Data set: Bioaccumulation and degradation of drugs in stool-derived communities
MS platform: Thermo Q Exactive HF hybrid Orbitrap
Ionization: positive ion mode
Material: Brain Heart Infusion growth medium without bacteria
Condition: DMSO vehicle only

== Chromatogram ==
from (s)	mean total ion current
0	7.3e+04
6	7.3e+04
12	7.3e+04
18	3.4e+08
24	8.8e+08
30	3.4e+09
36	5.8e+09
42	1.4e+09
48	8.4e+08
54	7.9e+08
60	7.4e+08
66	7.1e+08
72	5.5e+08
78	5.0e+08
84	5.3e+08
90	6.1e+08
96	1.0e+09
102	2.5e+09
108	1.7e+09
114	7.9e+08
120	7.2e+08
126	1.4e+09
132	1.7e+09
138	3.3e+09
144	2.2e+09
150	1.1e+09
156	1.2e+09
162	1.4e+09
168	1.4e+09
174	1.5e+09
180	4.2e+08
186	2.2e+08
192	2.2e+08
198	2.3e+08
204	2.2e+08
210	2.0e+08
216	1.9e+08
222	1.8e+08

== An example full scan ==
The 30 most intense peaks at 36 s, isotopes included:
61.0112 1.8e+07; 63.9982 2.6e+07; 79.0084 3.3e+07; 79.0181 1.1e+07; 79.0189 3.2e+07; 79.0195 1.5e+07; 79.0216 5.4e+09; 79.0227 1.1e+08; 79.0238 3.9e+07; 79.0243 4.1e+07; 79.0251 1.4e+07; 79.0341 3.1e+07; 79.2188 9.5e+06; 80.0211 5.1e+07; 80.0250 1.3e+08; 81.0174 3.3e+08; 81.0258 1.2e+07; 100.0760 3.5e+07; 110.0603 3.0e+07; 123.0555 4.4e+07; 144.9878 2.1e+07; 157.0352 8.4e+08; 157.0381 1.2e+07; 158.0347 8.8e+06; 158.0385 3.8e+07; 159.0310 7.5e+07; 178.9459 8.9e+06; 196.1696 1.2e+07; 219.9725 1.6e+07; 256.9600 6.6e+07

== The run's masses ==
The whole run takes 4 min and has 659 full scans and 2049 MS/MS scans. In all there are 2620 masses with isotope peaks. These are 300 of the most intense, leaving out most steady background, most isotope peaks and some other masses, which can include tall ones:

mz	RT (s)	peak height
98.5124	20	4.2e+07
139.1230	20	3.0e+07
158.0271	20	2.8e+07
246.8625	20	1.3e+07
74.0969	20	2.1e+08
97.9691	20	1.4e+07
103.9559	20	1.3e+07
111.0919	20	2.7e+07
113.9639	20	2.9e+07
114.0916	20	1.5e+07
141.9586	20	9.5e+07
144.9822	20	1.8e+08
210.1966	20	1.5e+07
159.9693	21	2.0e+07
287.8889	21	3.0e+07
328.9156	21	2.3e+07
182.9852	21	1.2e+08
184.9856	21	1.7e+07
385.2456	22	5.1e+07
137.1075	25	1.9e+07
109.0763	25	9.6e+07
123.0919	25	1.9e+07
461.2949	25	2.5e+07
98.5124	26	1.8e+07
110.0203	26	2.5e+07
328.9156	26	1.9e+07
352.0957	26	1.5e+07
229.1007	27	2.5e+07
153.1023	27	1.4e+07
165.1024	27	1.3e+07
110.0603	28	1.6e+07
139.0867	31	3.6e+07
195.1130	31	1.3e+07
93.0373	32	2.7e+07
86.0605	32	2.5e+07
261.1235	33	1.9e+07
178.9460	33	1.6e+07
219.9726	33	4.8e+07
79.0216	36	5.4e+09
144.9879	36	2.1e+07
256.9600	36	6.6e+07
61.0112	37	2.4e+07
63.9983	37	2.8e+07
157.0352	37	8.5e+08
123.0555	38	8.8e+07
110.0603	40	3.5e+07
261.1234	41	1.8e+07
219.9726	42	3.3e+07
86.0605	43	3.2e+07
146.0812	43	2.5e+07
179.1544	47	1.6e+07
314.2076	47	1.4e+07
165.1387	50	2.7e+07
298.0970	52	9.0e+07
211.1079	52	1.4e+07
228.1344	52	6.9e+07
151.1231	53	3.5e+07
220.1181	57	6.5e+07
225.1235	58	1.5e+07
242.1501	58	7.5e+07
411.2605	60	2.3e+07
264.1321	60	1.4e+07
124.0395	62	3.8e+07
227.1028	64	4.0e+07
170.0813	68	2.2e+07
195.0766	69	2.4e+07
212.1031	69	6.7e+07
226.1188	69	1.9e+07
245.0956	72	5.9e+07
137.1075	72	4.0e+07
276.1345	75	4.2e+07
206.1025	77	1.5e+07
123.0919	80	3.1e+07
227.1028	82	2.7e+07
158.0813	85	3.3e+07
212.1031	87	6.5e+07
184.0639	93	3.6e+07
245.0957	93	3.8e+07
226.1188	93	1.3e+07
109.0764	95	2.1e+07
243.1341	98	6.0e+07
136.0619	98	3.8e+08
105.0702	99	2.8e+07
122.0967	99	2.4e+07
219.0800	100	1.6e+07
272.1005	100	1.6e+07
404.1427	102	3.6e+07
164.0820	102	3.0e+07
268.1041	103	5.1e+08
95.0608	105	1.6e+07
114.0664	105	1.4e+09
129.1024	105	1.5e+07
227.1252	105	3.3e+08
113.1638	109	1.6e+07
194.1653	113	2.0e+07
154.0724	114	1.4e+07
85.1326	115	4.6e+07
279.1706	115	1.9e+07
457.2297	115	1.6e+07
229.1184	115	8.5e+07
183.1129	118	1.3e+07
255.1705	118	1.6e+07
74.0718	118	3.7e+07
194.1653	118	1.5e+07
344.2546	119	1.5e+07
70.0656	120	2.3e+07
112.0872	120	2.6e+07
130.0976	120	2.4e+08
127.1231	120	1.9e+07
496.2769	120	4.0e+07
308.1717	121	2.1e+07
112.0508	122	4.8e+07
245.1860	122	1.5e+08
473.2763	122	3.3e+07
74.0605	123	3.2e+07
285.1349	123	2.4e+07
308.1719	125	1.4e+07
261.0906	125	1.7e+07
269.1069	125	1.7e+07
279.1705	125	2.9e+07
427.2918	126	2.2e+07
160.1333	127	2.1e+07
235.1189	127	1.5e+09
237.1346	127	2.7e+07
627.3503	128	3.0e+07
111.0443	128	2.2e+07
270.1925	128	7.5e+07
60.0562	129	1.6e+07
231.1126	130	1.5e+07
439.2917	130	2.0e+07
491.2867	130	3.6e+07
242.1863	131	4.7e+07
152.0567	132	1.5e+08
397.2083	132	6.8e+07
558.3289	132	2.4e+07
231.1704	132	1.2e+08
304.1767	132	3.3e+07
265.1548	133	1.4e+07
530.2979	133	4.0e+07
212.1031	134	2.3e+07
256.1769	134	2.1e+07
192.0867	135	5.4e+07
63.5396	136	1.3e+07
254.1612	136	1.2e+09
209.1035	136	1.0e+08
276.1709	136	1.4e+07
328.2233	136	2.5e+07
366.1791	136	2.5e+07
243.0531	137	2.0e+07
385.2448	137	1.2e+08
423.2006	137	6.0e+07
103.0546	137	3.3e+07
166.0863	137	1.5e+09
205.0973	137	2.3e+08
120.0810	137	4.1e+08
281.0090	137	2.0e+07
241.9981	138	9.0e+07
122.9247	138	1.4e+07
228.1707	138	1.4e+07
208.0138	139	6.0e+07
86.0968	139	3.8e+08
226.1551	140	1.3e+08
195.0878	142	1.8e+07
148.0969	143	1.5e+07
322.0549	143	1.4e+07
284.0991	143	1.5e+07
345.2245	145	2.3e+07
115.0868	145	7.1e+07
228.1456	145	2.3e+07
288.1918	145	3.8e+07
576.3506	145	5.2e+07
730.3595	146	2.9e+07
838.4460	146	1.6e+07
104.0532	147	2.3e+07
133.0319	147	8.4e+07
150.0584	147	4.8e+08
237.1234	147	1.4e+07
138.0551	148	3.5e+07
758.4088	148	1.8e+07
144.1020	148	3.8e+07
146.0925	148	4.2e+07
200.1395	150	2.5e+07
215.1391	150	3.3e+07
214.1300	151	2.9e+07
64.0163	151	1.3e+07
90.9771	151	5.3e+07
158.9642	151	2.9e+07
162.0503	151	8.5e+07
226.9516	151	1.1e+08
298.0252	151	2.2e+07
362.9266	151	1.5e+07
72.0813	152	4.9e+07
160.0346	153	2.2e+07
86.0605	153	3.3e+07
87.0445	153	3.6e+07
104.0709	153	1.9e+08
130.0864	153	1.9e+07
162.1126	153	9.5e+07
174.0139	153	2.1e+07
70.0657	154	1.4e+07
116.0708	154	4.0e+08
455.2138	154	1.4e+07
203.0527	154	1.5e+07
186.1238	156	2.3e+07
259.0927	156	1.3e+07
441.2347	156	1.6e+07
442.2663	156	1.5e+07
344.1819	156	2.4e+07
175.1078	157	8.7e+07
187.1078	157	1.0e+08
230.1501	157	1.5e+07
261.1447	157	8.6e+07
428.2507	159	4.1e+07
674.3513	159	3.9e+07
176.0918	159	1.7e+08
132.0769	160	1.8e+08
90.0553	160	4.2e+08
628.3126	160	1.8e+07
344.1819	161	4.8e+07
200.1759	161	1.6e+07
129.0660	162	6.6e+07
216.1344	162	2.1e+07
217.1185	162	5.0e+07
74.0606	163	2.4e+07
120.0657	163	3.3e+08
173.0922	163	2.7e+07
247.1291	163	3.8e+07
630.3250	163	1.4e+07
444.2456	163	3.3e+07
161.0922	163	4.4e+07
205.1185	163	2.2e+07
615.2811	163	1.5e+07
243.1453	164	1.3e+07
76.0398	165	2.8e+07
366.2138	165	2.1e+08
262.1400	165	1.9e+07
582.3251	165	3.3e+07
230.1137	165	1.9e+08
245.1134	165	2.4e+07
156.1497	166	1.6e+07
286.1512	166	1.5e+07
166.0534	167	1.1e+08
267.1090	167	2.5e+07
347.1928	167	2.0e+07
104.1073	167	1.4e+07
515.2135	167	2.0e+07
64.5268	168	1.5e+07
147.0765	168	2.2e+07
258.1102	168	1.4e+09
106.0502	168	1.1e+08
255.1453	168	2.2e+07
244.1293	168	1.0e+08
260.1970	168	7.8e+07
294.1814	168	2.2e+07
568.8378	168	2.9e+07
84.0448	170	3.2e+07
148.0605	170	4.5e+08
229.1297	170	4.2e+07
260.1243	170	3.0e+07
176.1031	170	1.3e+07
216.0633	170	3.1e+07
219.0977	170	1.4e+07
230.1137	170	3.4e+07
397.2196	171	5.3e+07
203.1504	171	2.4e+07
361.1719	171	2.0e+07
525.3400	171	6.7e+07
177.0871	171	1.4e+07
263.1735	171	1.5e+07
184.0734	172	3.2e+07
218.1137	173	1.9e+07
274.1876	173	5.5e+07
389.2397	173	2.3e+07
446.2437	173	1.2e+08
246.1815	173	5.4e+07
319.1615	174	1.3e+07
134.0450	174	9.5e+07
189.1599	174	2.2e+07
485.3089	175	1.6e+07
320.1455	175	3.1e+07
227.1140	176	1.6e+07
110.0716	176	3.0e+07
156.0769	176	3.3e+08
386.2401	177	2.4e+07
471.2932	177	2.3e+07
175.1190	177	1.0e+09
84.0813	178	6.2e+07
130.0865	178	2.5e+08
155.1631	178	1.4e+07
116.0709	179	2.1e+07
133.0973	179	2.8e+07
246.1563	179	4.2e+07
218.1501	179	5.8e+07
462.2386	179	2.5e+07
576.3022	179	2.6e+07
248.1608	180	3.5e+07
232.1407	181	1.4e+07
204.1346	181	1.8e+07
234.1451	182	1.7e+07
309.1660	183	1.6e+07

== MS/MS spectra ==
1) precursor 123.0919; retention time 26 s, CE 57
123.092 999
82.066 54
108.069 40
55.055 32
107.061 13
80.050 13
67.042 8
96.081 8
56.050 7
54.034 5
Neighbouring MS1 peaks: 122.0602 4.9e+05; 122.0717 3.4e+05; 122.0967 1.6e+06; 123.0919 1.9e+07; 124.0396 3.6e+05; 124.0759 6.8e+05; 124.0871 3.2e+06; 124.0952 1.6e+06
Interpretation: Tentative: 2,3,5-Trimethylpyrazine (C7H10N2, [M+H]+), Cc1cnc(C)c(C)n1, or a close isomer. Belongs to Organoheterocyclic compounds / Diazines.
Fragment ions: 123.092 = C7H11N2+ (precursor) | 108.069 = C6H8N2+• | 96.081 = C6H10N+ (loss of HCN) | 82.066 = C5H8N+ (loss of C2H3N) | 80.050 = C5H6N+ (loss of C2H5N) | 56.050 = C3H6N+ (loss of C4H5N) | 55.055 = C4H7+ (loss of C3H4N2) | 54.034 = C3H4N+ (loss of C4H7N)

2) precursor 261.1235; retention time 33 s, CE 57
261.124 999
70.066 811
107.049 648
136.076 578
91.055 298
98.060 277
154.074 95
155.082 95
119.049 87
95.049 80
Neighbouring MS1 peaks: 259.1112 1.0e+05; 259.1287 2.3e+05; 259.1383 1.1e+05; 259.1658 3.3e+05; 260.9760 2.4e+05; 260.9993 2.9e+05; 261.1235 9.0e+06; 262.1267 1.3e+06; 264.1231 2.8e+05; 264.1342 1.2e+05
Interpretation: cyclo(tyrosyl-prolyl), C14H16N2O3, [M+H]+, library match (level 2). SMILES O=C1C(Cc2ccc(O)cc2)N=C(O)C2CCCN12. Belongs to Organic acids and derivatives / Carboxylic acids and derivatives.
Fragment ions: 261.124 = C14H17N2O3+ (precursor) | 155.082 = C7H11N2O2+ (piece *C1N=C(O)C2CCCN2C1=O) | 154.074 = C7H10N2O2+• | 136.076 = C8H10NO+ tyrosine immonium | 119.049 = C8H7O+ | 107.049 = C7H7O+ hydroxybenzyl | 98.060 = C5H8NO+ | 95.049 = C6H7O+ (piece *c1ccc(O)cc1) | 91.055 = C7H7+ benzyl/tropylium | 70.066 = C4H8N+ pyrrolinium (proline/pyrrolidine immonium)

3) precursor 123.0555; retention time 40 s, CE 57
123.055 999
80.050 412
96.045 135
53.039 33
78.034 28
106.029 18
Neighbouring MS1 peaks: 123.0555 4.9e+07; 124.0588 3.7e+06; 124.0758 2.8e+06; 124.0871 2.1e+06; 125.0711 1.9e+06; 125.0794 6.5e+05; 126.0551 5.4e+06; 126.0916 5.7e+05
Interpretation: Neutral formula C6H6N2O ([M+H]+); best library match Nicotinamide, SMILES NC(=O)c1cccnc1. A positional isomer or stereoisomer could give the same spectrum.
Fragment ions: 123.055 = C6H7N2O+ (precursor) | 106.029 = C6H4NO+ (loss of NH3) | 96.045 = C5H6NO+ (loss of HCN) | 80.050 = C5H6N+ (loss of HNCO) | 78.034 = C5H4N+ (loss of CH3NO) | 53.039 = C4H5+ (loss of C2H2N2O)

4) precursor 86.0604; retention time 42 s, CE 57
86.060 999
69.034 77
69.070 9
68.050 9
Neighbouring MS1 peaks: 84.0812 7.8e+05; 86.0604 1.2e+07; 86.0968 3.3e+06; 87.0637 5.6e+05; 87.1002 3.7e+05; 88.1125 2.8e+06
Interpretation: Tentatively 2-Pyrrolidinone, OC1=NCCC1 or a related isomer (C4H7NO, [M+H]+). (p = 0.66).
Fragment ions: 86.060 = C4H8NO+ (precursor) | 69.034 = C4H5O+ (loss of NH3) | 68.050 = C4H6N+ (loss of H2O)
Ranked candidates: 2-Pyrrolidinone, OC1=NCCC1 as [M+H]+ (44%) | gamma-Aminobutyric acid, NCCCC(=O)O as [M+H-H2O]+ (5%) | other (51%)

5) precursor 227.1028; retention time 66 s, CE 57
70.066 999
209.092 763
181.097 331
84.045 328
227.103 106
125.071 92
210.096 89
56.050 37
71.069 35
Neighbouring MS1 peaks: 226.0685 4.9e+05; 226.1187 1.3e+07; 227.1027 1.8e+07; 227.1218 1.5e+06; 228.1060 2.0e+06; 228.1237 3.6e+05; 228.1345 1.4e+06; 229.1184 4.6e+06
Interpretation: Tentatively Cyclo(Pro-Glu), O=C(O)CCC1NC(=O)C2CCCN2C1=O or a related isomer (C10H14N2O4, [M+H]+). (p = 0.63). Likely class: Carboxylic acids and derivatives.
Fragment ions: 227.103 = C10H15N2O4+ (precursor) | 209.092 = C10H13N2O3+ (loss of H2O) | 181.097 = C9H13N2O2+ (loss of CH2O2) | 125.071 = C6H9N2O+ | 84.045 = C4H6NO+ | 70.066 = C4H8N+

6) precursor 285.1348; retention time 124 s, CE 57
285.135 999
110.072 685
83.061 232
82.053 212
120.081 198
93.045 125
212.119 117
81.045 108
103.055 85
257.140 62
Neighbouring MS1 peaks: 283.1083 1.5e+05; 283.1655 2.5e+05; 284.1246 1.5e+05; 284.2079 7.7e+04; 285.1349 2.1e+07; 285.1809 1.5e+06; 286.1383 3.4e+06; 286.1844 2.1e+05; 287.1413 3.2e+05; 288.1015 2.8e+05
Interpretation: Tentatively CYCLO(-HIS-PHE), O=C1NC(Cc2cnc[nH]2)C(=O)NC1Cc1ccccc1 or a related isomer (C15H16N4O2, [M+H]+). (p = 0.70). Likely class: Carboxylic acids and derivatives.
Fragment ions: 285.135 = C15H17N4O2+ (precursor) | 257.140 = C14H17N4O+ (loss of CO) | 212.119 = C13H14N3+ (loss of C2H3NO2) | 120.081 = C8H10N+ | 110.072 = C5H8N3+ | 103.055 = C8H7+ | 93.045 = C5H5N2+ | 83.061 = C4H7N2+ | 81.045 = C4H5N2+

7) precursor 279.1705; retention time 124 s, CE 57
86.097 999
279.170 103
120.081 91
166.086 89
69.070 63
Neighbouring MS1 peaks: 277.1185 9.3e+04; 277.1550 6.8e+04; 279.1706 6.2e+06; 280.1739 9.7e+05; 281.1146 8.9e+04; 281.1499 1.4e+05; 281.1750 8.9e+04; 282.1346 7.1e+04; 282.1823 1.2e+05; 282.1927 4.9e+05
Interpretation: Tentatively H-Leu-Phe-OH, CC(C)CC(N)C(=O)NC(Cc1ccccc1)C(=O)O or a related isomer (C15H22N2O3, [M+H]+). (p = 0.52). Likely class: Carboxylic acids and derivatives.
Fragment ions: 279.170 = C15H23N2O3+ (precursor) | 166.086 = C9H12NO2+ | 120.081 = C8H10N+ | 86.097 = C5H12N+ | 69.070 = C5H9+

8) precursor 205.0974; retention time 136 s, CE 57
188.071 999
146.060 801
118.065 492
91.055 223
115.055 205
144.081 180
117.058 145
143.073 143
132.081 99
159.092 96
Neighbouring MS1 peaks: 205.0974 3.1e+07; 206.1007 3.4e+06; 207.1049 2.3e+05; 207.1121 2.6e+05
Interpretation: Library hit: Tryptophan; C11H12N2O2; [M+H]+; NC(Cc1c[nH]c2ccccc12)C(=O)O. (Indoles and derivatives).
Fragment ions: 188.071 = C11H10NO2+ (loss of NH3) | 159.092 = C10H11N2+ tryptophan immonium | 146.060 = C9H8NO+ (loss of C2H5NO) | 144.081 = C10H10N+ (loss of CH3NO2) | 143.073 = C10H9N+• | 132.081 = C9H10N+ (piece *Cc1c[nH]c2ccccc12) | 118.065 = C8H8N+ (piece *c1c[nH]c2ccccc12) | 117.058 = C8H7N+• | 115.055 = C9H7+ (loss of C2H6N2O2) | 91.055 = C7H7+

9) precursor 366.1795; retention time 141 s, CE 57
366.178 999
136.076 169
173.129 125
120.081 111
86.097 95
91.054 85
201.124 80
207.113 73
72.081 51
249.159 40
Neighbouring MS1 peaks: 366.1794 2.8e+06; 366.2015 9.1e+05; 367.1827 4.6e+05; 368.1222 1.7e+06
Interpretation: Tentatively Leu-Val-Pro, CC(C)CC(N)C(=O)NC(C(=O)N1CCCC1C(=O)O)C(C)C or a related isomer (C16H29N3O4, [M+K]+). (p = 0.51). Likely class: Carboxylic acids and derivatives. Another ion of the same compound would help confirm this.
Fragment ions: 366.178 = C16H29KN3O4+ (precursor) | 207.113 = C11H15N2O2+ | 201.124 = C9H17N2O3+ | 173.129 = C8H17N2O2+ | 136.076 = C8H10NO+ | 120.081 = C8H10N+ | 91.054 = C7H7+ | 86.097 = C5H12N+ | 72.081 = C4H10N+

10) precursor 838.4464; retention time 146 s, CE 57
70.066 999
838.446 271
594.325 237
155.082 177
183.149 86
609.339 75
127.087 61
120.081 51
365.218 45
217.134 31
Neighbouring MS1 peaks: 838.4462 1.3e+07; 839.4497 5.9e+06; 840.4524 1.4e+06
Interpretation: Tentatively CCC(C)C(NC(=O)C1CCCN1C(=O)CNC(=O)C1CCCN1C(=O)C(Cc1ccccc1)NC(=O)C1CCCN1)C(=O)N1CCCC1C(=O)NC(CC(N)=O)C(=O)O or a related isomer (C41H59N9O10, [M+H]+). (p = 0.50).
Fragment ions: 838.446 = C41H60N9O10+ (precursor) | 609.339 = C31H49N2O10+ | 183.149 = C10H19N2O+ | 155.082 = C7H11N2O2+ | 127.087 = C6H11N2O+ | 120.081 = C8H10N+ | 70.066 = C4H8N+
Ranked candidates for C41H59N9O10 [M+H]+: CCC(C)C(NC(=O)C1CCCN1C(=O)CNC(=O)C1CCCN1C(=O)C(Cc1ccccc1)NC(=O)C1CCCN1)C(=O)N1CCCC1C(=O)NC(CC(N)=O)C(=O)O (42%) | CC(C)CC(NC(=O)C1CCCN1C(=O)CNC(=O)C1CCCN1C(=O)C(Cc1ccccc1)NC(=O)C1CCCN1)C(=O)N1CCCC1C(=O)NC(CC(N)=O)C(=O)O (in silico) (3%) | other (55%)

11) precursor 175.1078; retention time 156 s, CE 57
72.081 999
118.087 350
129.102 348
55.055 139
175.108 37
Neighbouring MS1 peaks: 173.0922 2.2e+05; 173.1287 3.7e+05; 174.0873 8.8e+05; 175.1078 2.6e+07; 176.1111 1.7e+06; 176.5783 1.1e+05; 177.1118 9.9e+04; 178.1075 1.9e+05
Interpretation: Putatively Gly-Val (C7H14N2O3, [M+H]+): C(=O)(O)C(N=C(O)CN)C(C)C. Compound class: Organic acids and derivatives > Carboxylic acids and derivatives.
Fragment ions: 175.108 = C7H15N2O3+ (precursor) | 129.102 = C6H13N2O+ (loss of CH2O2) | 118.087 = C5H12NO2+ (loss of C2H3NO) | 72.081 = C4H10N+ valine immonium | 55.055 = C4H7+

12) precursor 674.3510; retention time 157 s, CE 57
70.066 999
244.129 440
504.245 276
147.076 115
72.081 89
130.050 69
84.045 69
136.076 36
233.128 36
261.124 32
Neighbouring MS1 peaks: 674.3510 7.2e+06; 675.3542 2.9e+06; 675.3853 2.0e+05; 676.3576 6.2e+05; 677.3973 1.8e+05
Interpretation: Tentatively CC(N)C(=O)NC(C(=O)N1CCCC1C(=O)NC(Cc1ccc(O)cc1)C(=O)N1CCCC1C(=O)NC(CCC(N)=O)C(=O)O)C(C)C or a related isomer (C32H47N7O9, [M+H]+). (p = 0.55). Likely class: Carboxylic acids and derivatives.
Fragment ions: 504.245 = C24H34N5O7+ | 244.129 = C10H18N3O4+ | 147.076 = C5H11N2O3+ | 130.050 = C5H8NO3+ | 84.045 = C4H6NO+ | 72.081 = C4H10N+ | 70.066 = C4H8N+

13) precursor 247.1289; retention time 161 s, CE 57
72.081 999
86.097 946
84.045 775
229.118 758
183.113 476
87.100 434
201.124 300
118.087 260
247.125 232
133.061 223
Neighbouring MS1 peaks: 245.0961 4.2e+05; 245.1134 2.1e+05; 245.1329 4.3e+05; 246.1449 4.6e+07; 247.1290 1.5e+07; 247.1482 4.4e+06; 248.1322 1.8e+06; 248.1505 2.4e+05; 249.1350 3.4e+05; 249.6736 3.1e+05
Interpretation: Tentatively H-glu-val-oh, CC(C)C(NC(=O)C(N)CCC(=O)O)C(=O)O or a related isomer (C10H18N2O5, [M+H]+). (p = 0.62). Likely class: Carboxylic acids and derivatives.
Fragment ions: 229.118 = C10H17N2O4+ (loss of H2O) | 201.124 = C9H17N2O3+ (loss of CH2O2) | 183.113 = C9H15N2O2+ (loss of CH2O2 + H2O) | 133.061 = C4H9N2O3+ | 118.087 = C5H12NO2+ | 86.097 = C5H12N+ | 84.045 = C4H6NO+ | 72.081 = C4H10N+

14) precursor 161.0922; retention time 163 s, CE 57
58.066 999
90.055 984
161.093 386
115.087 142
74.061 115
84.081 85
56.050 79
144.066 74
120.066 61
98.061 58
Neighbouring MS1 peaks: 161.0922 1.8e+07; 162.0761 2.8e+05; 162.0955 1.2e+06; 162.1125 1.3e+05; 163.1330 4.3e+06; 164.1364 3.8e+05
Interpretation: Likely alanyl-L-alanine, CC(N)C(=O)NC(C)C(=O)O or a close isomer (C6H12N2O3, [M+H]+). (p = 0.71). Likely class: Carboxylic acids and derivatives.
Fragment ions: 161.093 = C6H13N2O3+ (precursor) | 144.066 = C6H10NO3+ (loss of NH3) | 120.066 = C4H10NO3+ (loss of C2H3N) | 115.087 = C5H11N2O+ (loss of CH2O2) | 98.061 = C5H8NO+ (loss of CH5NO2) | 90.055 = C3H8NO2+ (loss of C3H5NO) | 84.081 = C5H10N+ (loss of CH3NO3) | 74.061 = C3H8NO+ (loss of C3H5NO2) | 58.066 = C3H8N+ | 56.050 = C3H6N+

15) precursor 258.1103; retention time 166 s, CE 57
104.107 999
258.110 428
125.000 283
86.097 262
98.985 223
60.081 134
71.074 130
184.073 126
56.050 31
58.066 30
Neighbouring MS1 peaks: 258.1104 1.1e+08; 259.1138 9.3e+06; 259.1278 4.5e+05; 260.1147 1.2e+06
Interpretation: C8H20NO6P, seen as [M+H]+. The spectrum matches Glycero-3-phosphocholine, C[N+](C)(C)CCOP(=O)([O-])OCC(O)CO (MSI level 2).
Fragment ions: 258.110 = C8H21NO6P+ (precursor) | 184.073 = C5H15NO4P+ (loss of C3H6O2) | 125.000 = C2H6O4P+ | 104.107 = C5H14NO+ | 98.985 = H4O4P+ | 86.097 = C5H12N+ | 60.081 = C3H10N+ | 58.066 = C3H8N+ | 56.050 = C3H6N+

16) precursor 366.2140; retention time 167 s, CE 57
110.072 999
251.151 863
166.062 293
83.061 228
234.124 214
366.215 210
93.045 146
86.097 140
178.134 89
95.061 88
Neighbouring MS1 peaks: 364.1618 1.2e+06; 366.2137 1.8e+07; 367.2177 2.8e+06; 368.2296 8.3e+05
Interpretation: Tentatively CC(C)CC(N)C(=O)NC(Cc1cnc[nH]1)C(=O)N1CCCC1C(=O)O or a related isomer (C17H27N5O4, [M+H]+). (p = 0.52).
Fragment ions: 366.215 = C17H28N5O4+ (precursor) | 251.151 = C12H19N4O2+ | 234.124 = C12H16N3O2+ | 178.134 = C10H16N3+ | 166.062 = C7H8N3O2+ | 110.072 = C5H8N3+ | 95.061 = C5H7N2+ | 93.045 = C5H5N2+ | 86.097 = C5H12N+ | 83.061 = C4H7N2+
Ranked candidates for C17H27N5O4 [M+H]+: CC(C)CC(N)C(=O)NC(Cc1cnc[nH]1)C(=O)N1CCCC1C(=O)O (39%) | CCC(C)C(N)C(=O)NC(Cc1cnc[nH]1)C(=O)N1CCCC1C(=O)O (17%) | other (44%)

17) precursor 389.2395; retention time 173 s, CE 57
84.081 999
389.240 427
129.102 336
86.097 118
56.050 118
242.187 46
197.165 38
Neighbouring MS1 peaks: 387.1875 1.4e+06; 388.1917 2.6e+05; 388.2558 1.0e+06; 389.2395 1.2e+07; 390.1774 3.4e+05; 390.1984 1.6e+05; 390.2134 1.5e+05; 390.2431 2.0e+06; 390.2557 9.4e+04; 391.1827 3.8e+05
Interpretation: Tentatively Lys-Ile-Glu, CCC(C)C(NC(=O)C(N)CCCCN)C(=O)NC(CCC(=O)O)C(=O)O or a related isomer (C17H32N4O6, [M+H]+). (p = 0.51).
Fragment ions: 389.240 = C17H33N4O6+ (precursor) | 242.187 = C12H24N3O2+ | 129.102 = C6H13N2O+ | 86.097 = C5H12N+ | 84.081 = C5H10N+ | 56.050 = C3H6N+
Ranked candidates for C17H32N4O6 [M+H]+: Lys-Ile-Glu, CCC(C)C(NC(=O)C(N)CCCCN)C(=O)NC(CCC(=O)O)C(=O)O (30%) | Lys-Leu-Glu, CC(C)CC(NC(=O)C(N)CCCCN)C(=O)NC(CCC(=O)O)C(=O)O (11%) | other (59%)

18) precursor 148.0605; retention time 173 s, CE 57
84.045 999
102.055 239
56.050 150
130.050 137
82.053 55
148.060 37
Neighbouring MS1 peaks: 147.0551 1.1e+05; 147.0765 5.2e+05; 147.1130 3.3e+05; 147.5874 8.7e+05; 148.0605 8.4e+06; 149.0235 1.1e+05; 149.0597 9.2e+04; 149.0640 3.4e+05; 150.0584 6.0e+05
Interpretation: Neutral formula C5H9NO4 ([M+H]+); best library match glutamic acid, SMILES NC(CCC(=O)O)C(=O)O.
Fragment ions: 148.060 = C5H10NO4+ (precursor) | 130.050 = C5H8NO3+ (loss of H2O) | 102.055 = C4H8NO2+ (loss of CH2O2) | 84.045 = C4H6NO+ (loss of CH2O2 + H2O) | 56.050 = C3H6N+ (loss of C2H4O4)

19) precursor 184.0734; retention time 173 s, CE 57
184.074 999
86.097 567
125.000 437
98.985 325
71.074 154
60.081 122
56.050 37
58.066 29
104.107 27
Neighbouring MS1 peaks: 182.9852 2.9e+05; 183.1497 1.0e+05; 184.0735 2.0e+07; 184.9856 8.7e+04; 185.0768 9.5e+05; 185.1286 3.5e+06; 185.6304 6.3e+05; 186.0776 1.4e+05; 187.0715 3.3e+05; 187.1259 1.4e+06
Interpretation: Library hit: Phosphocholine; C5H15NO4P; [M]+; C(COP(=O)(O)O)[N+](C)(C)C.
Fragment ions: 184.074 = C5H15NO4P+ (precursor) | 125.000 = C2H6O4P+ (loss of C3H9N) | 104.107 = C5H14NO+ choline | 98.985 = H4O4P+ (loss of C5H11N) | 86.097 = C5H12N+ (loss of H3PO4) | 60.081 = C3H10N+ protonated trimethylamine | 58.066 = C3H8N+ dimethyliminium | 56.050 = C3H6N+

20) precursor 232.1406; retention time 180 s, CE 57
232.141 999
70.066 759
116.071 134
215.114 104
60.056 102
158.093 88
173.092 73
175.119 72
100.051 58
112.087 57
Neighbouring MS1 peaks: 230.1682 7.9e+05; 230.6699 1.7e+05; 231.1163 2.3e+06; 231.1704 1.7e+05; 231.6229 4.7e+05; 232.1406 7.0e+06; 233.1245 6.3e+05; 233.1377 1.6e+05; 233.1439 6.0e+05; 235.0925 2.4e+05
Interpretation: Tentatively Gly-Arg, N=C(N)NCCCC(NC(=O)CN)C(=O)O or a related isomer (C8H17N5O3, [M+H]+). (p = 0.66). Likely class: Carboxylic acids and derivatives.
Fragment ions: 232.141 = C8H18N5O3+ (precursor) | 215.114 = C8H15N4O3+ (loss of NH3) | 175.119 = C6H15N4O2+ (loss of C2H3NO) | 173.092 = C7H13N2O3+ (loss of CH5N3) | 158.093 = C6H12N3O2+ (loss of C2H6N2O) | 116.071 = C5H10NO2+ | 112.087 = C5H10N3+ | 100.051 = C3H6N3O+ | 70.066 = C4H8N+

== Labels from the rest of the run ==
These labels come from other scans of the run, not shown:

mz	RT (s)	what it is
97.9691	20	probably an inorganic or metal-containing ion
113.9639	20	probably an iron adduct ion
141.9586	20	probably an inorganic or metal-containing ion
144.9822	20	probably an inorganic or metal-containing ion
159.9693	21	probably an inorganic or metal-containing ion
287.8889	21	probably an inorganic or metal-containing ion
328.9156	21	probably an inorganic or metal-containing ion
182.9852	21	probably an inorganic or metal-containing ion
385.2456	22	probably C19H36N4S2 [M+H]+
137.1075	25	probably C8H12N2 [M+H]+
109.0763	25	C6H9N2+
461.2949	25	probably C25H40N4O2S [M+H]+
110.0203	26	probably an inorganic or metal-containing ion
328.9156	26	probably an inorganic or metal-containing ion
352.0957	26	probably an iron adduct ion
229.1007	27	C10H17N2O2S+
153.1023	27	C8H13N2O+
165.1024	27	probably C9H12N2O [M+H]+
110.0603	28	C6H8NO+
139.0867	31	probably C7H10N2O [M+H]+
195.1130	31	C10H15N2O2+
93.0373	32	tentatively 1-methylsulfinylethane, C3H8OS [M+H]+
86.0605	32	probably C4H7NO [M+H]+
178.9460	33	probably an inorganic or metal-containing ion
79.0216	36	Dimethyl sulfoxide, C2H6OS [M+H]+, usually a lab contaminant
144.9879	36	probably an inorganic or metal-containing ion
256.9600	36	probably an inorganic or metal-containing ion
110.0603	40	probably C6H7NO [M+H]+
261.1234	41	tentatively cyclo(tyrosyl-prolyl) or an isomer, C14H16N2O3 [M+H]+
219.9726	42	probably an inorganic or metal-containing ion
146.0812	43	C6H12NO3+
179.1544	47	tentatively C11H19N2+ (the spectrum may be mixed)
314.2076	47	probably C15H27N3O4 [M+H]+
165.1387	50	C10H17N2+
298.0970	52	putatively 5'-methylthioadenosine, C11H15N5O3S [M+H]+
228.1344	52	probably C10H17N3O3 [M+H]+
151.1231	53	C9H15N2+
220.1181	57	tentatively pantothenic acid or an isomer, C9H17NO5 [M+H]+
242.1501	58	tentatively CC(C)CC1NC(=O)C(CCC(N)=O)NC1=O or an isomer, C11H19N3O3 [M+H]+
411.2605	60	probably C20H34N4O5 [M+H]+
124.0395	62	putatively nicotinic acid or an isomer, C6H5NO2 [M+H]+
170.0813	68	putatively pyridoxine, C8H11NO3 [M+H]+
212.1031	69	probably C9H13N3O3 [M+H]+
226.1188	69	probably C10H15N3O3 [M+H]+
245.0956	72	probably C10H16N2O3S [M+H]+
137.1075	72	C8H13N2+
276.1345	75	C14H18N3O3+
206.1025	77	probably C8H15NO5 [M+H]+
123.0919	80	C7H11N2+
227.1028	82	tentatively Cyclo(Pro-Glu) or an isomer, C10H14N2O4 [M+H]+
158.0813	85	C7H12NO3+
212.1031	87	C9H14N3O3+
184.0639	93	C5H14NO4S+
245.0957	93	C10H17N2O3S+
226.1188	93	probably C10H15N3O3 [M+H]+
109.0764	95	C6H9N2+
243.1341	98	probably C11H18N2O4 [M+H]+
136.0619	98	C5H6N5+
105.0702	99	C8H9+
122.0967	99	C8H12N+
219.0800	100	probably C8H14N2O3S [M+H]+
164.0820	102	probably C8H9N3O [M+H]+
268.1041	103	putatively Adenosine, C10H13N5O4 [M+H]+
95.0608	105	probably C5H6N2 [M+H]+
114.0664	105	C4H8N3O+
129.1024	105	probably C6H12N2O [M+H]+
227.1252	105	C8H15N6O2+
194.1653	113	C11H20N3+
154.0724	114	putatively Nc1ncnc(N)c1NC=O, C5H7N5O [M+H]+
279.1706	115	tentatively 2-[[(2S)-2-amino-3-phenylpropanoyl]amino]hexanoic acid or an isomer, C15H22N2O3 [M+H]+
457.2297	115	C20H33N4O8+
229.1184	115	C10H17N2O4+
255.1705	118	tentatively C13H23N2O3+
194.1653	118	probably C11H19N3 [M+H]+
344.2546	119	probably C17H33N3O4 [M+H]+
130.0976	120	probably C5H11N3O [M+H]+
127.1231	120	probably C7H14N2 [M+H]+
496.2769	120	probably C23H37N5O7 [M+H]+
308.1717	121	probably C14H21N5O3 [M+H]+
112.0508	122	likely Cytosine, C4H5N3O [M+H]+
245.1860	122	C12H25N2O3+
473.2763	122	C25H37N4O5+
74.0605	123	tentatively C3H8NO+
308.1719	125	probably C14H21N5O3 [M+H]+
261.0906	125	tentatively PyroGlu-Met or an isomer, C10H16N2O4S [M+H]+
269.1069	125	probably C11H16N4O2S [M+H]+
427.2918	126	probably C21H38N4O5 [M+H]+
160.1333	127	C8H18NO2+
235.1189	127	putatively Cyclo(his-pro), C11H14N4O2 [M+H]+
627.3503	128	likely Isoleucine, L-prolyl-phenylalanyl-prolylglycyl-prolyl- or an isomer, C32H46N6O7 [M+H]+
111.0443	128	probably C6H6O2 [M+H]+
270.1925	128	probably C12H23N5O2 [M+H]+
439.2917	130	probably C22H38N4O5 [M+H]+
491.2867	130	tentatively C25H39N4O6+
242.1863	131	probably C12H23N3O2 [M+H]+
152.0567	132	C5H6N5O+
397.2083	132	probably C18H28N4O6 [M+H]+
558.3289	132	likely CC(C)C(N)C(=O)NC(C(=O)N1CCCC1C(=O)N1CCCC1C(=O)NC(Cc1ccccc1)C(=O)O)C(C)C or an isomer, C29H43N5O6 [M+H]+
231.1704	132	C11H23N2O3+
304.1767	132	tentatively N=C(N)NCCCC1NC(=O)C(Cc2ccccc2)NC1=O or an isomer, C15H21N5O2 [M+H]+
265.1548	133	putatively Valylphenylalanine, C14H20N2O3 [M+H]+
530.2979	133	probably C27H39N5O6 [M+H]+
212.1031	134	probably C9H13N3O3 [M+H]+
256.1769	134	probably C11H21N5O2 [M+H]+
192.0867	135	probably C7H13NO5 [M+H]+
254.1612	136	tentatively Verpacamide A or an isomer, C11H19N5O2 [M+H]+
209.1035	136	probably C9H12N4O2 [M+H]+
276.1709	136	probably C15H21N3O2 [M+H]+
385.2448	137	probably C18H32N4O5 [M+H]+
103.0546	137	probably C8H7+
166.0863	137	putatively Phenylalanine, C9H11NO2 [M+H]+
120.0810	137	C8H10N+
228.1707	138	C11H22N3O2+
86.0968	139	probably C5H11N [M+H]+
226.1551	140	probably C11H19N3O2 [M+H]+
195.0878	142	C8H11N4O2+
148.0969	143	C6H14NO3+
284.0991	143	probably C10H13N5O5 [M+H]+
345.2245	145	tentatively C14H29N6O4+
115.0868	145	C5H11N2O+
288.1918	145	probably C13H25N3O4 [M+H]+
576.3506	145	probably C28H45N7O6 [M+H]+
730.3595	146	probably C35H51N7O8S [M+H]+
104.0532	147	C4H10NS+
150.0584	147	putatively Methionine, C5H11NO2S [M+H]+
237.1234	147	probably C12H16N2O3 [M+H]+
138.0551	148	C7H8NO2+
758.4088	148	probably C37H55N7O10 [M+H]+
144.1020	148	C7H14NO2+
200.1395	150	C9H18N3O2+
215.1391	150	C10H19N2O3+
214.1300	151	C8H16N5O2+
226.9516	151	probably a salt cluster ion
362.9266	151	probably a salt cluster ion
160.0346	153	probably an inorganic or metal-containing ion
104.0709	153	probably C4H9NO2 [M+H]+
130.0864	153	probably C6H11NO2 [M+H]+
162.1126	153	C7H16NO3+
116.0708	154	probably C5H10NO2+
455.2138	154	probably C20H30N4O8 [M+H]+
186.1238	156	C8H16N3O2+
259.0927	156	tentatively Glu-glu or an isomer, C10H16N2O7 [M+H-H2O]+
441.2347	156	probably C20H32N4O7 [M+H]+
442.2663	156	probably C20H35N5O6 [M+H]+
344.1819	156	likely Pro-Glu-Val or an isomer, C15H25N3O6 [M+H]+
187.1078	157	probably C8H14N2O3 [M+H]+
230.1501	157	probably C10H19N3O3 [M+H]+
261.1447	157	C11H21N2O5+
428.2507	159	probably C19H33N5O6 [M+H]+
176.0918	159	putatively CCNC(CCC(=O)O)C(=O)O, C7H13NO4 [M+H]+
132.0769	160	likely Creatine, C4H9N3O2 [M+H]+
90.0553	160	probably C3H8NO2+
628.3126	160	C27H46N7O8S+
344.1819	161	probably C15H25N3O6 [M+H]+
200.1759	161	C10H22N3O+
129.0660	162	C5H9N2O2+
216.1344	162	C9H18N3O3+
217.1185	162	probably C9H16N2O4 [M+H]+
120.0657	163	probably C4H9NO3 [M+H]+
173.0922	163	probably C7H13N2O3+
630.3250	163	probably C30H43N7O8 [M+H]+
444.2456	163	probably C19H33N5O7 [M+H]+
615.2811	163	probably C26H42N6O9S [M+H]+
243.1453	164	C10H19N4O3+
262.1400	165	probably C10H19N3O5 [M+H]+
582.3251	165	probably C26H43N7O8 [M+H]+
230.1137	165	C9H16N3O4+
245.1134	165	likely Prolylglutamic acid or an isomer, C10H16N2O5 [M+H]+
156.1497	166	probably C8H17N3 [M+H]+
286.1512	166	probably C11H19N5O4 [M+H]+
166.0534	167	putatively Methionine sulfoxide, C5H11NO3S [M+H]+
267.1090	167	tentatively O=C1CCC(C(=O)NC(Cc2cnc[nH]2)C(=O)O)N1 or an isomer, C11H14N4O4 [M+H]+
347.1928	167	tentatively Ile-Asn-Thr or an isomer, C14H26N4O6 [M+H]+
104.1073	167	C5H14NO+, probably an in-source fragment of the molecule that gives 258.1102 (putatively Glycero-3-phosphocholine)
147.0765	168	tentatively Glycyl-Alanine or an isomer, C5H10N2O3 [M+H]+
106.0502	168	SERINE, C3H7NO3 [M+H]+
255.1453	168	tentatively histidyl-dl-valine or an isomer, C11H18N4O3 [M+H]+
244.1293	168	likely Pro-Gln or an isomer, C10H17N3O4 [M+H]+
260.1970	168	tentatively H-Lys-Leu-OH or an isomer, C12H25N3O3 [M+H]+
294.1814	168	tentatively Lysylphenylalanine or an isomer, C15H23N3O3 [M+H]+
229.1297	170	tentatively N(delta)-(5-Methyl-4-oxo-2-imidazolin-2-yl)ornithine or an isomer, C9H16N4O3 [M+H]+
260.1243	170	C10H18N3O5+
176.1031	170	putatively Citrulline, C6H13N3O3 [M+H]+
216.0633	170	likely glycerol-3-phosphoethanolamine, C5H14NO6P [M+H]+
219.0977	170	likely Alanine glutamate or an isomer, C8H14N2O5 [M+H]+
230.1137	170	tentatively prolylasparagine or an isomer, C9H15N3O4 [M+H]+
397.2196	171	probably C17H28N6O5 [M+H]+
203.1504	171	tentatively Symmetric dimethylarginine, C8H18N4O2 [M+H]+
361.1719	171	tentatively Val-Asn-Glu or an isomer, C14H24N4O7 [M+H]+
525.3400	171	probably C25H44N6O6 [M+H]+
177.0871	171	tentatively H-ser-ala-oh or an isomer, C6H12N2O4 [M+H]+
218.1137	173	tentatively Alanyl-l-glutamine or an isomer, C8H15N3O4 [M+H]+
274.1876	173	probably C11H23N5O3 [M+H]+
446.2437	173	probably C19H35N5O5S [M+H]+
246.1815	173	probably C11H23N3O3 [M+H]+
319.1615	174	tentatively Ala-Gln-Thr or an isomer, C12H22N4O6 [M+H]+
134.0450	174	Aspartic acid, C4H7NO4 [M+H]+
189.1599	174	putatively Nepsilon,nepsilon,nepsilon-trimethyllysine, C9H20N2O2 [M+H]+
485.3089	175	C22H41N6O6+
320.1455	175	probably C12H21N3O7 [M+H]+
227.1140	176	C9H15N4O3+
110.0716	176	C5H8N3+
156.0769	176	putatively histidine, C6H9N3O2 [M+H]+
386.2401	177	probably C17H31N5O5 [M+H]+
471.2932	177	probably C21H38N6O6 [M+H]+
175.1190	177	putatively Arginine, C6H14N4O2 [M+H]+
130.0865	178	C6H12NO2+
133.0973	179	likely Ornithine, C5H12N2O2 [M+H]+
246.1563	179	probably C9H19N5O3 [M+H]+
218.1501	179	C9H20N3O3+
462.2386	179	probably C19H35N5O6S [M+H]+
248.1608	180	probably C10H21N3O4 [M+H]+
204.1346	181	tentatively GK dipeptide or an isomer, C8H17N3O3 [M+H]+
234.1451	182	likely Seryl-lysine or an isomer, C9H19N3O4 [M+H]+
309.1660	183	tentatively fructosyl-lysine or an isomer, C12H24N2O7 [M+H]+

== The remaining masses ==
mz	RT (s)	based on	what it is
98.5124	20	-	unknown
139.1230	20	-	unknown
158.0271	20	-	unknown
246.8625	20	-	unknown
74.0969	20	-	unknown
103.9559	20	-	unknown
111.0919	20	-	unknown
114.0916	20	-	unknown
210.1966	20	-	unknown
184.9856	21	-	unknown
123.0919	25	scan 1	tentatively 2,3,5-Trimethylpyrazine or an isomer, C7H10N2 [M+H]+
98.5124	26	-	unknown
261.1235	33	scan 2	putatively cyclo(tyrosyl-prolyl), C14H16N2O3 [M+H]+
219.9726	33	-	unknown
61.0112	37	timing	probably [M+H-H2O]+ of the molecule that gives 79.0216 (Dimethyl sulfoxide), usually a lab contaminant
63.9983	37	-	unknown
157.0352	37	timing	probably [2M+H]+ of the molecule that gives 79.0216 (Dimethyl sulfoxide), usually a lab contaminant
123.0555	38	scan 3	putatively Nicotinamide, C6H6N2O [M+H]+
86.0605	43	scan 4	tentatively 2-Pyrrolidinone or an isomer, C4H7NO [M+H]+
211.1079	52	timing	probably [M+H-NH3]+ of the molecule that gives 228.1344 (C10H17N3O3)
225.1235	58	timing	probably [M+H-NH3]+ of the molecule that gives 242.1501 (tentatively CC(C)CC1NC(=O)C(CCC(N)=O)NC1=O or an isomer)
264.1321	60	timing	probably [M+Na]+ of the molecule that gives 242.1501 (tentatively CC(C)CC1NC(=O)C(CCC(N)=O)NC1=O or an isomer)
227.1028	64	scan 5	tentatively Cyclo(Pro-Glu) or an isomer, C10H14N2O4 [M+H]+
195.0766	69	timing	probably [M+H-NH3]+ of the molecule that gives 212.1031 (C9H13N3O3)
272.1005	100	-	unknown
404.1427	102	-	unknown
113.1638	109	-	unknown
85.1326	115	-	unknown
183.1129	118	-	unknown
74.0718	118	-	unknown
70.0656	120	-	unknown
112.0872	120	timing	probably [M+H-H2O]+ of the molecule that gives 130.0976 (C5H11N3O)
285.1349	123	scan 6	tentatively CYCLO(-HIS-PHE) or an isomer, C15H16N4O2 [M+H]+
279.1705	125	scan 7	tentatively H-Leu-Phe-OH or an isomer, C15H22N2O3 [M+H]+
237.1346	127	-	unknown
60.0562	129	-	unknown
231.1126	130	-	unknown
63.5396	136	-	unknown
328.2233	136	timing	probably [M+H]+ of the molecule that gives 366.1791 (tentatively Leu-Val-Pro or an isomer)
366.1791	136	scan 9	tentatively Leu-Val-Pro or an isomer, C16H29N3O4 [M+K]+
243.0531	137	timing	probably [M+K]+ of the molecule that gives 205.0973 (putatively Tryptophan)
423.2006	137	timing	probably [M+K]+ of the molecule that gives 385.2448 (C18H32N4O5)
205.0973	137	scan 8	putatively Tryptophan, C11H12N2O2 [M+H]+
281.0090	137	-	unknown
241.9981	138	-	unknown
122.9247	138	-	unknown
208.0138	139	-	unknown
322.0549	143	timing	probably [M+K]+ of the molecule that gives 284.0991 (C10H13N5O5)
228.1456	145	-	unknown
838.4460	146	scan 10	tentatively CCC(C)C(NC(=O)C1CCCN1C(=O)CNC(=O)C1CCCN1C(=O)C(Cc1ccccc1)NC(=O)C1CCCN1)C(=O)N1CCCC1C(=O)NC(CC(N)=O)C(=O)O or an isomer, C41H59N9O10 [M+H]+
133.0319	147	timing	probably [M+H-NH3]+ of the molecule that gives 150.0584 (putatively Methionine)
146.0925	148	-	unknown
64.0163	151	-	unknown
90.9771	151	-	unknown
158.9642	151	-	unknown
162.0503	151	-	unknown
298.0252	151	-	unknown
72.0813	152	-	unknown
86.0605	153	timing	probably [M+H-H2O]+ of the molecule that gives 104.0709 (C4H9NO2)
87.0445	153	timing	probably [M+H-NH3]+ of the molecule that gives 104.0709 (C4H9NO2)
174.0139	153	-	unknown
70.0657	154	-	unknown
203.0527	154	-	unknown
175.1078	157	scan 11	putatively Gly-Val, C7H14N2O3 [M+H]+
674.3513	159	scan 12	tentatively CC(N)C(=O)NC(C(=O)N1CCCC1C(=O)NC(Cc1ccc(O)cc1)C(=O)N1CCCC1C(=O)NC(CCC(N)=O)C(=O)O)C(C)C or an isomer, C32H47N7O9 [M+H]+
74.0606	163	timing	probably an in-source fragment of the molecule that gives 161.0922 (likely alanyl-L-alanine or an isomer)
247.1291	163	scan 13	tentatively H-glu-val-oh or an isomer, C10H18N2O5 [M+H]+
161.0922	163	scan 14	likely alanyl-L-alanine or an isomer, C6H12N2O3 [M+H]+
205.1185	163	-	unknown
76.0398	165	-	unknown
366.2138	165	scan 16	tentatively CC(C)CC(N)C(=O)NC(Cc1cnc[nH]1)C(=O)N1CCCC1C(=O)O or an isomer, C17H27N5O4 [M+H]+
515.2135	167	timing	probably [2M+H]+ of the molecule that gives 258.1102 (putatively Glycero-3-phosphocholine)
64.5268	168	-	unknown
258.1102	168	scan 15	putatively Glycero-3-phosphocholine, C8H20NO6P [M+H]+
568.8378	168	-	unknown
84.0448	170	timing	probably an in-source fragment of the molecule that gives 148.0605 (putatively glutamic acid)
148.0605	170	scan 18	putatively glutamic acid, C5H9NO4 [M+H]+
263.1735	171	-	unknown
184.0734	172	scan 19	putatively Phosphocholine, C5H15NO4P [M]+
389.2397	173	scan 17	tentatively Lys-Ile-Glu or an isomer, C17H32N4O6 [M+H]+
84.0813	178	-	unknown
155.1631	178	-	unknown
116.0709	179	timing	probably [M+H-NH3]+ of the molecule that gives 133.0973 (likely Ornithine)
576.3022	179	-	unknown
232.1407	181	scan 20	tentatively Gly-Arg or an isomer, C8H17N5O3 [M+H]+

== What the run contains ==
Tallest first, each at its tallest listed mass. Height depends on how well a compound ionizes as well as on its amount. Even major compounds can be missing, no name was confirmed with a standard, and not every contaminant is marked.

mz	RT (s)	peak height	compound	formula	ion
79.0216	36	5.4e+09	Dimethyl sulfoxide, usually a lab contaminant	C2H6OS	[M+H]+
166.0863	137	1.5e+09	putatively Phenylalanine	C9H11NO2	[M+H]+
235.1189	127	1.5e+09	putatively Cyclo(his-pro)	C11H14N4O2	[M+H]+
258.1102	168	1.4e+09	putatively Glycero-3-phosphocholine	C8H20NO6P	[M+H]+
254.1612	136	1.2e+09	tentatively Verpacamide A or an isomer	C11H19N5O2	[M+H]+
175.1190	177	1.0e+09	putatively Arginine	C6H14N4O2	[M+H]+
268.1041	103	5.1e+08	putatively Adenosine	C10H13N5O4	[M+H]+
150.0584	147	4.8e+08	putatively Methionine	C5H11NO2S	[M+H]+
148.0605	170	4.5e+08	putatively glutamic acid	C5H9NO4	[M+H]+
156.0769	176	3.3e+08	putatively histidine	C6H9N3O2	[M+H]+
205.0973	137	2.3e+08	putatively Tryptophan	C11H12N2O2	[M+H]+
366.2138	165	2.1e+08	tentatively CC(C)CC(N)C(=O)NC(Cc1cnc[nH]1)C(=O)N1CCCC1C(=O)O or an isomer	C17H27N5O4	[M+H]+
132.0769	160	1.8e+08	likely Creatine	C4H9N3O2	[M+H]+
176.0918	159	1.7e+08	putatively CCNC(CCC(=O)O)C(=O)O	C7H13NO4	[M+H]+
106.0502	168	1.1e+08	SERINE	C3H7NO3	[M+H]+
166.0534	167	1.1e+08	putatively Methionine sulfoxide	C5H11NO3S	[M+H]+
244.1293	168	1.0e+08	likely Pro-Gln or an isomer	C10H17N3O4	[M+H]+
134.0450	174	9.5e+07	Aspartic acid	C4H7NO4	[M+H]+
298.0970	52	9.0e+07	putatively 5'-methylthioadenosine	C11H15N5O3S	[M+H]+
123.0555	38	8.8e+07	putatively Nicotinamide	C6H6N2O	[M+H]+
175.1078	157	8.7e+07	putatively Gly-Val	C7H14N2O3	[M+H]+
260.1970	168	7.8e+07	tentatively H-Lys-Leu-OH or an isomer	C12H25N3O3	[M+H]+
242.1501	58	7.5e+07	tentatively CC(C)CC1NC(=O)C(CCC(N)=O)NC1=O or an isomer	C11H19N3O3	[M+H]+
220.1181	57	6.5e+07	tentatively pantothenic acid or an isomer	C9H17NO5	[M+H]+
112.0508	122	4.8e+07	likely Cytosine	C4H5N3O	[M+H]+
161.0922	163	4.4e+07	likely alanyl-L-alanine or an isomer	C6H12N2O3	[M+H]+
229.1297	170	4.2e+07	tentatively N(delta)-(5-Methyl-4-oxo-2-imidazolin-2-yl)ornithine or an isomer	C9H16N4O3	[M+H]+
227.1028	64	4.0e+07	tentatively Cyclo(Pro-Glu) or an isomer	C10H14N2O4	[M+H]+
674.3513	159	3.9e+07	tentatively CC(N)C(=O)NC(C(=O)N1CCCC1C(=O)NC(Cc1ccc(O)cc1)C(=O)N1CCCC1C(=O)NC(CCC(N)=O)C(=O)O)C(C)C or an isomer	C32H47N7O9	[M+H]+
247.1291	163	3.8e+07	tentatively H-glu-val-oh or an isomer	C10H18N2O5	[M+H]+
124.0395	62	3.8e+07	putatively nicotinic acid or an isomer	C6H5NO2	[M+H]+
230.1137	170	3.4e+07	tentatively prolylasparagine or an isomer	C9H15N3O4	[M+H]+
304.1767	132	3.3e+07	tentatively N=C(N)NCCCC1NC(=O)C(Cc2ccccc2)NC1=O or an isomer	C15H21N5O2	[M+H]+
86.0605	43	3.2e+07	tentatively 2-Pyrrolidinone or an isomer	C4H7NO	[M+H]+
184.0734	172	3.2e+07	putatively Phosphocholine	C5H15NO4P	[M]+
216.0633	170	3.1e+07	likely glycerol-3-phosphoethanolamine	C5H14NO6P	[M+H]+
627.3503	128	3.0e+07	likely Isoleucine, L-prolyl-phenylalanyl-prolylglycyl-prolyl- or an isomer	C32H46N6O7	[M+H]+
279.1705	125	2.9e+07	tentatively H-Leu-Phe-OH or an isomer	C15H22N2O3	[M+H]+
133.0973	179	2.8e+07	likely Ornithine	C5H12N2O2	[M+H]+
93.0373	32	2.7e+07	tentatively 1-methylsulfinylethane	C3H8OS	[M+H]+
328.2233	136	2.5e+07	tentatively Leu-Val-Pro or an isomer	C16H29N3O4	probably [M+H]+
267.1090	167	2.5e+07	tentatively O=C1CCC(C(=O)NC(Cc2cnc[nH]2)C(=O)O)N1 or an isomer	C11H14N4O4	[M+H]+
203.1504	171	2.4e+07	tentatively Symmetric dimethylarginine	C8H18N4O2	[M+H]+
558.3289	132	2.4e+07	likely CC(C)C(N)C(=O)NC(C(=O)N1CCCC1C(=O)N1CCCC1C(=O)NC(Cc1ccccc1)C(=O)O)C(C)C or an isomer	C29H43N5O6	[M+H]+
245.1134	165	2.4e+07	likely Prolylglutamic acid or an isomer	C10H16N2O5	[M+H]+
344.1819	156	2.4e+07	likely Pro-Glu-Val or an isomer	C15H25N3O6	[M+H]+
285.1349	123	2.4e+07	tentatively CYCLO(-HIS-PHE) or an isomer	C15H16N4O2	[M+H]+
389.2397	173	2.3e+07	tentatively Lys-Ile-Glu or an isomer	C17H32N4O6	[M+H]+
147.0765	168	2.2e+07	tentatively Glycyl-Alanine or an isomer	C5H10N2O3	[M+H]+
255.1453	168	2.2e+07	tentatively histidyl-dl-valine or an isomer	C11H18N4O3	[M+H]+
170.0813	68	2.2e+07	putatively pyridoxine	C8H11NO3	[M+H]+
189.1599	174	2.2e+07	putatively Nepsilon,nepsilon,nepsilon-trimethyllysine	C9H20N2O2	[M+H]+
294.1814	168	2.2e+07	tentatively Lysylphenylalanine or an isomer	C15H23N3O3	[M+H]+
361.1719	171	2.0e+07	tentatively Val-Asn-Glu or an isomer	C14H24N4O7	[M+H]+
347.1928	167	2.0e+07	tentatively Ile-Asn-Thr or an isomer	C14H26N4O6	[M+H]+
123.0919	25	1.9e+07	tentatively 2,3,5-Trimethylpyrazine or an isomer	C7H10N2	[M+H]+
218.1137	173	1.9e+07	tentatively Alanyl-l-glutamine or an isomer	C8H15N3O4	[M+H]+
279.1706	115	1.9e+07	tentatively 2-[[(2S)-2-amino-3-phenylpropanoyl]amino]hexanoic acid or an isomer	C15H22N2O3	[M+H]+
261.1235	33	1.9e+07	putatively cyclo(tyrosyl-prolyl)	C14H16N2O3	[M+H]+
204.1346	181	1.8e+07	tentatively GK dipeptide or an isomer	C8H17N3O3	[M+H]+
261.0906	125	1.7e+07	tentatively PyroGlu-Met or an isomer	C10H16N2O4S	[M+H]+
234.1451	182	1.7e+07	likely Seryl-lysine or an isomer	C9H19N3O4	[M+H]+
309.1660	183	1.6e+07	tentatively fructosyl-lysine or an isomer	C12H24N2O7	[M+H]+
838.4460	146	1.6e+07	tentatively CCC(C)C(NC(=O)C1CCCN1C(=O)CNC(=O)C1CCCN1C(=O)C(Cc1ccccc1)NC(=O)C1CCCN1)C(=O)N1CCCC1C(=O)NC(CC(N)=O)C(=O)O or an isomer	C41H59N9O10	[M+H]+
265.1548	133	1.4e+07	putatively Valylphenylalanine	C14H20N2O3	[M+H]+
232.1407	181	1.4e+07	tentatively Gly-Arg or an isomer	C8H17N5O3	[M+H]+
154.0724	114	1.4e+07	putatively Nc1ncnc(N)c1NC=O	C5H7N5O	[M+H]+
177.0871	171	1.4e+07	tentatively H-ser-ala-oh or an isomer	C6H12N2O4	[M+H]+
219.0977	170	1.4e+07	likely Alanine glutamate or an isomer	C8H14N2O5	[M+H]+
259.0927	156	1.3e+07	tentatively Glu-glu or an isomer	C10H16N2O7	[M+H-H2O]+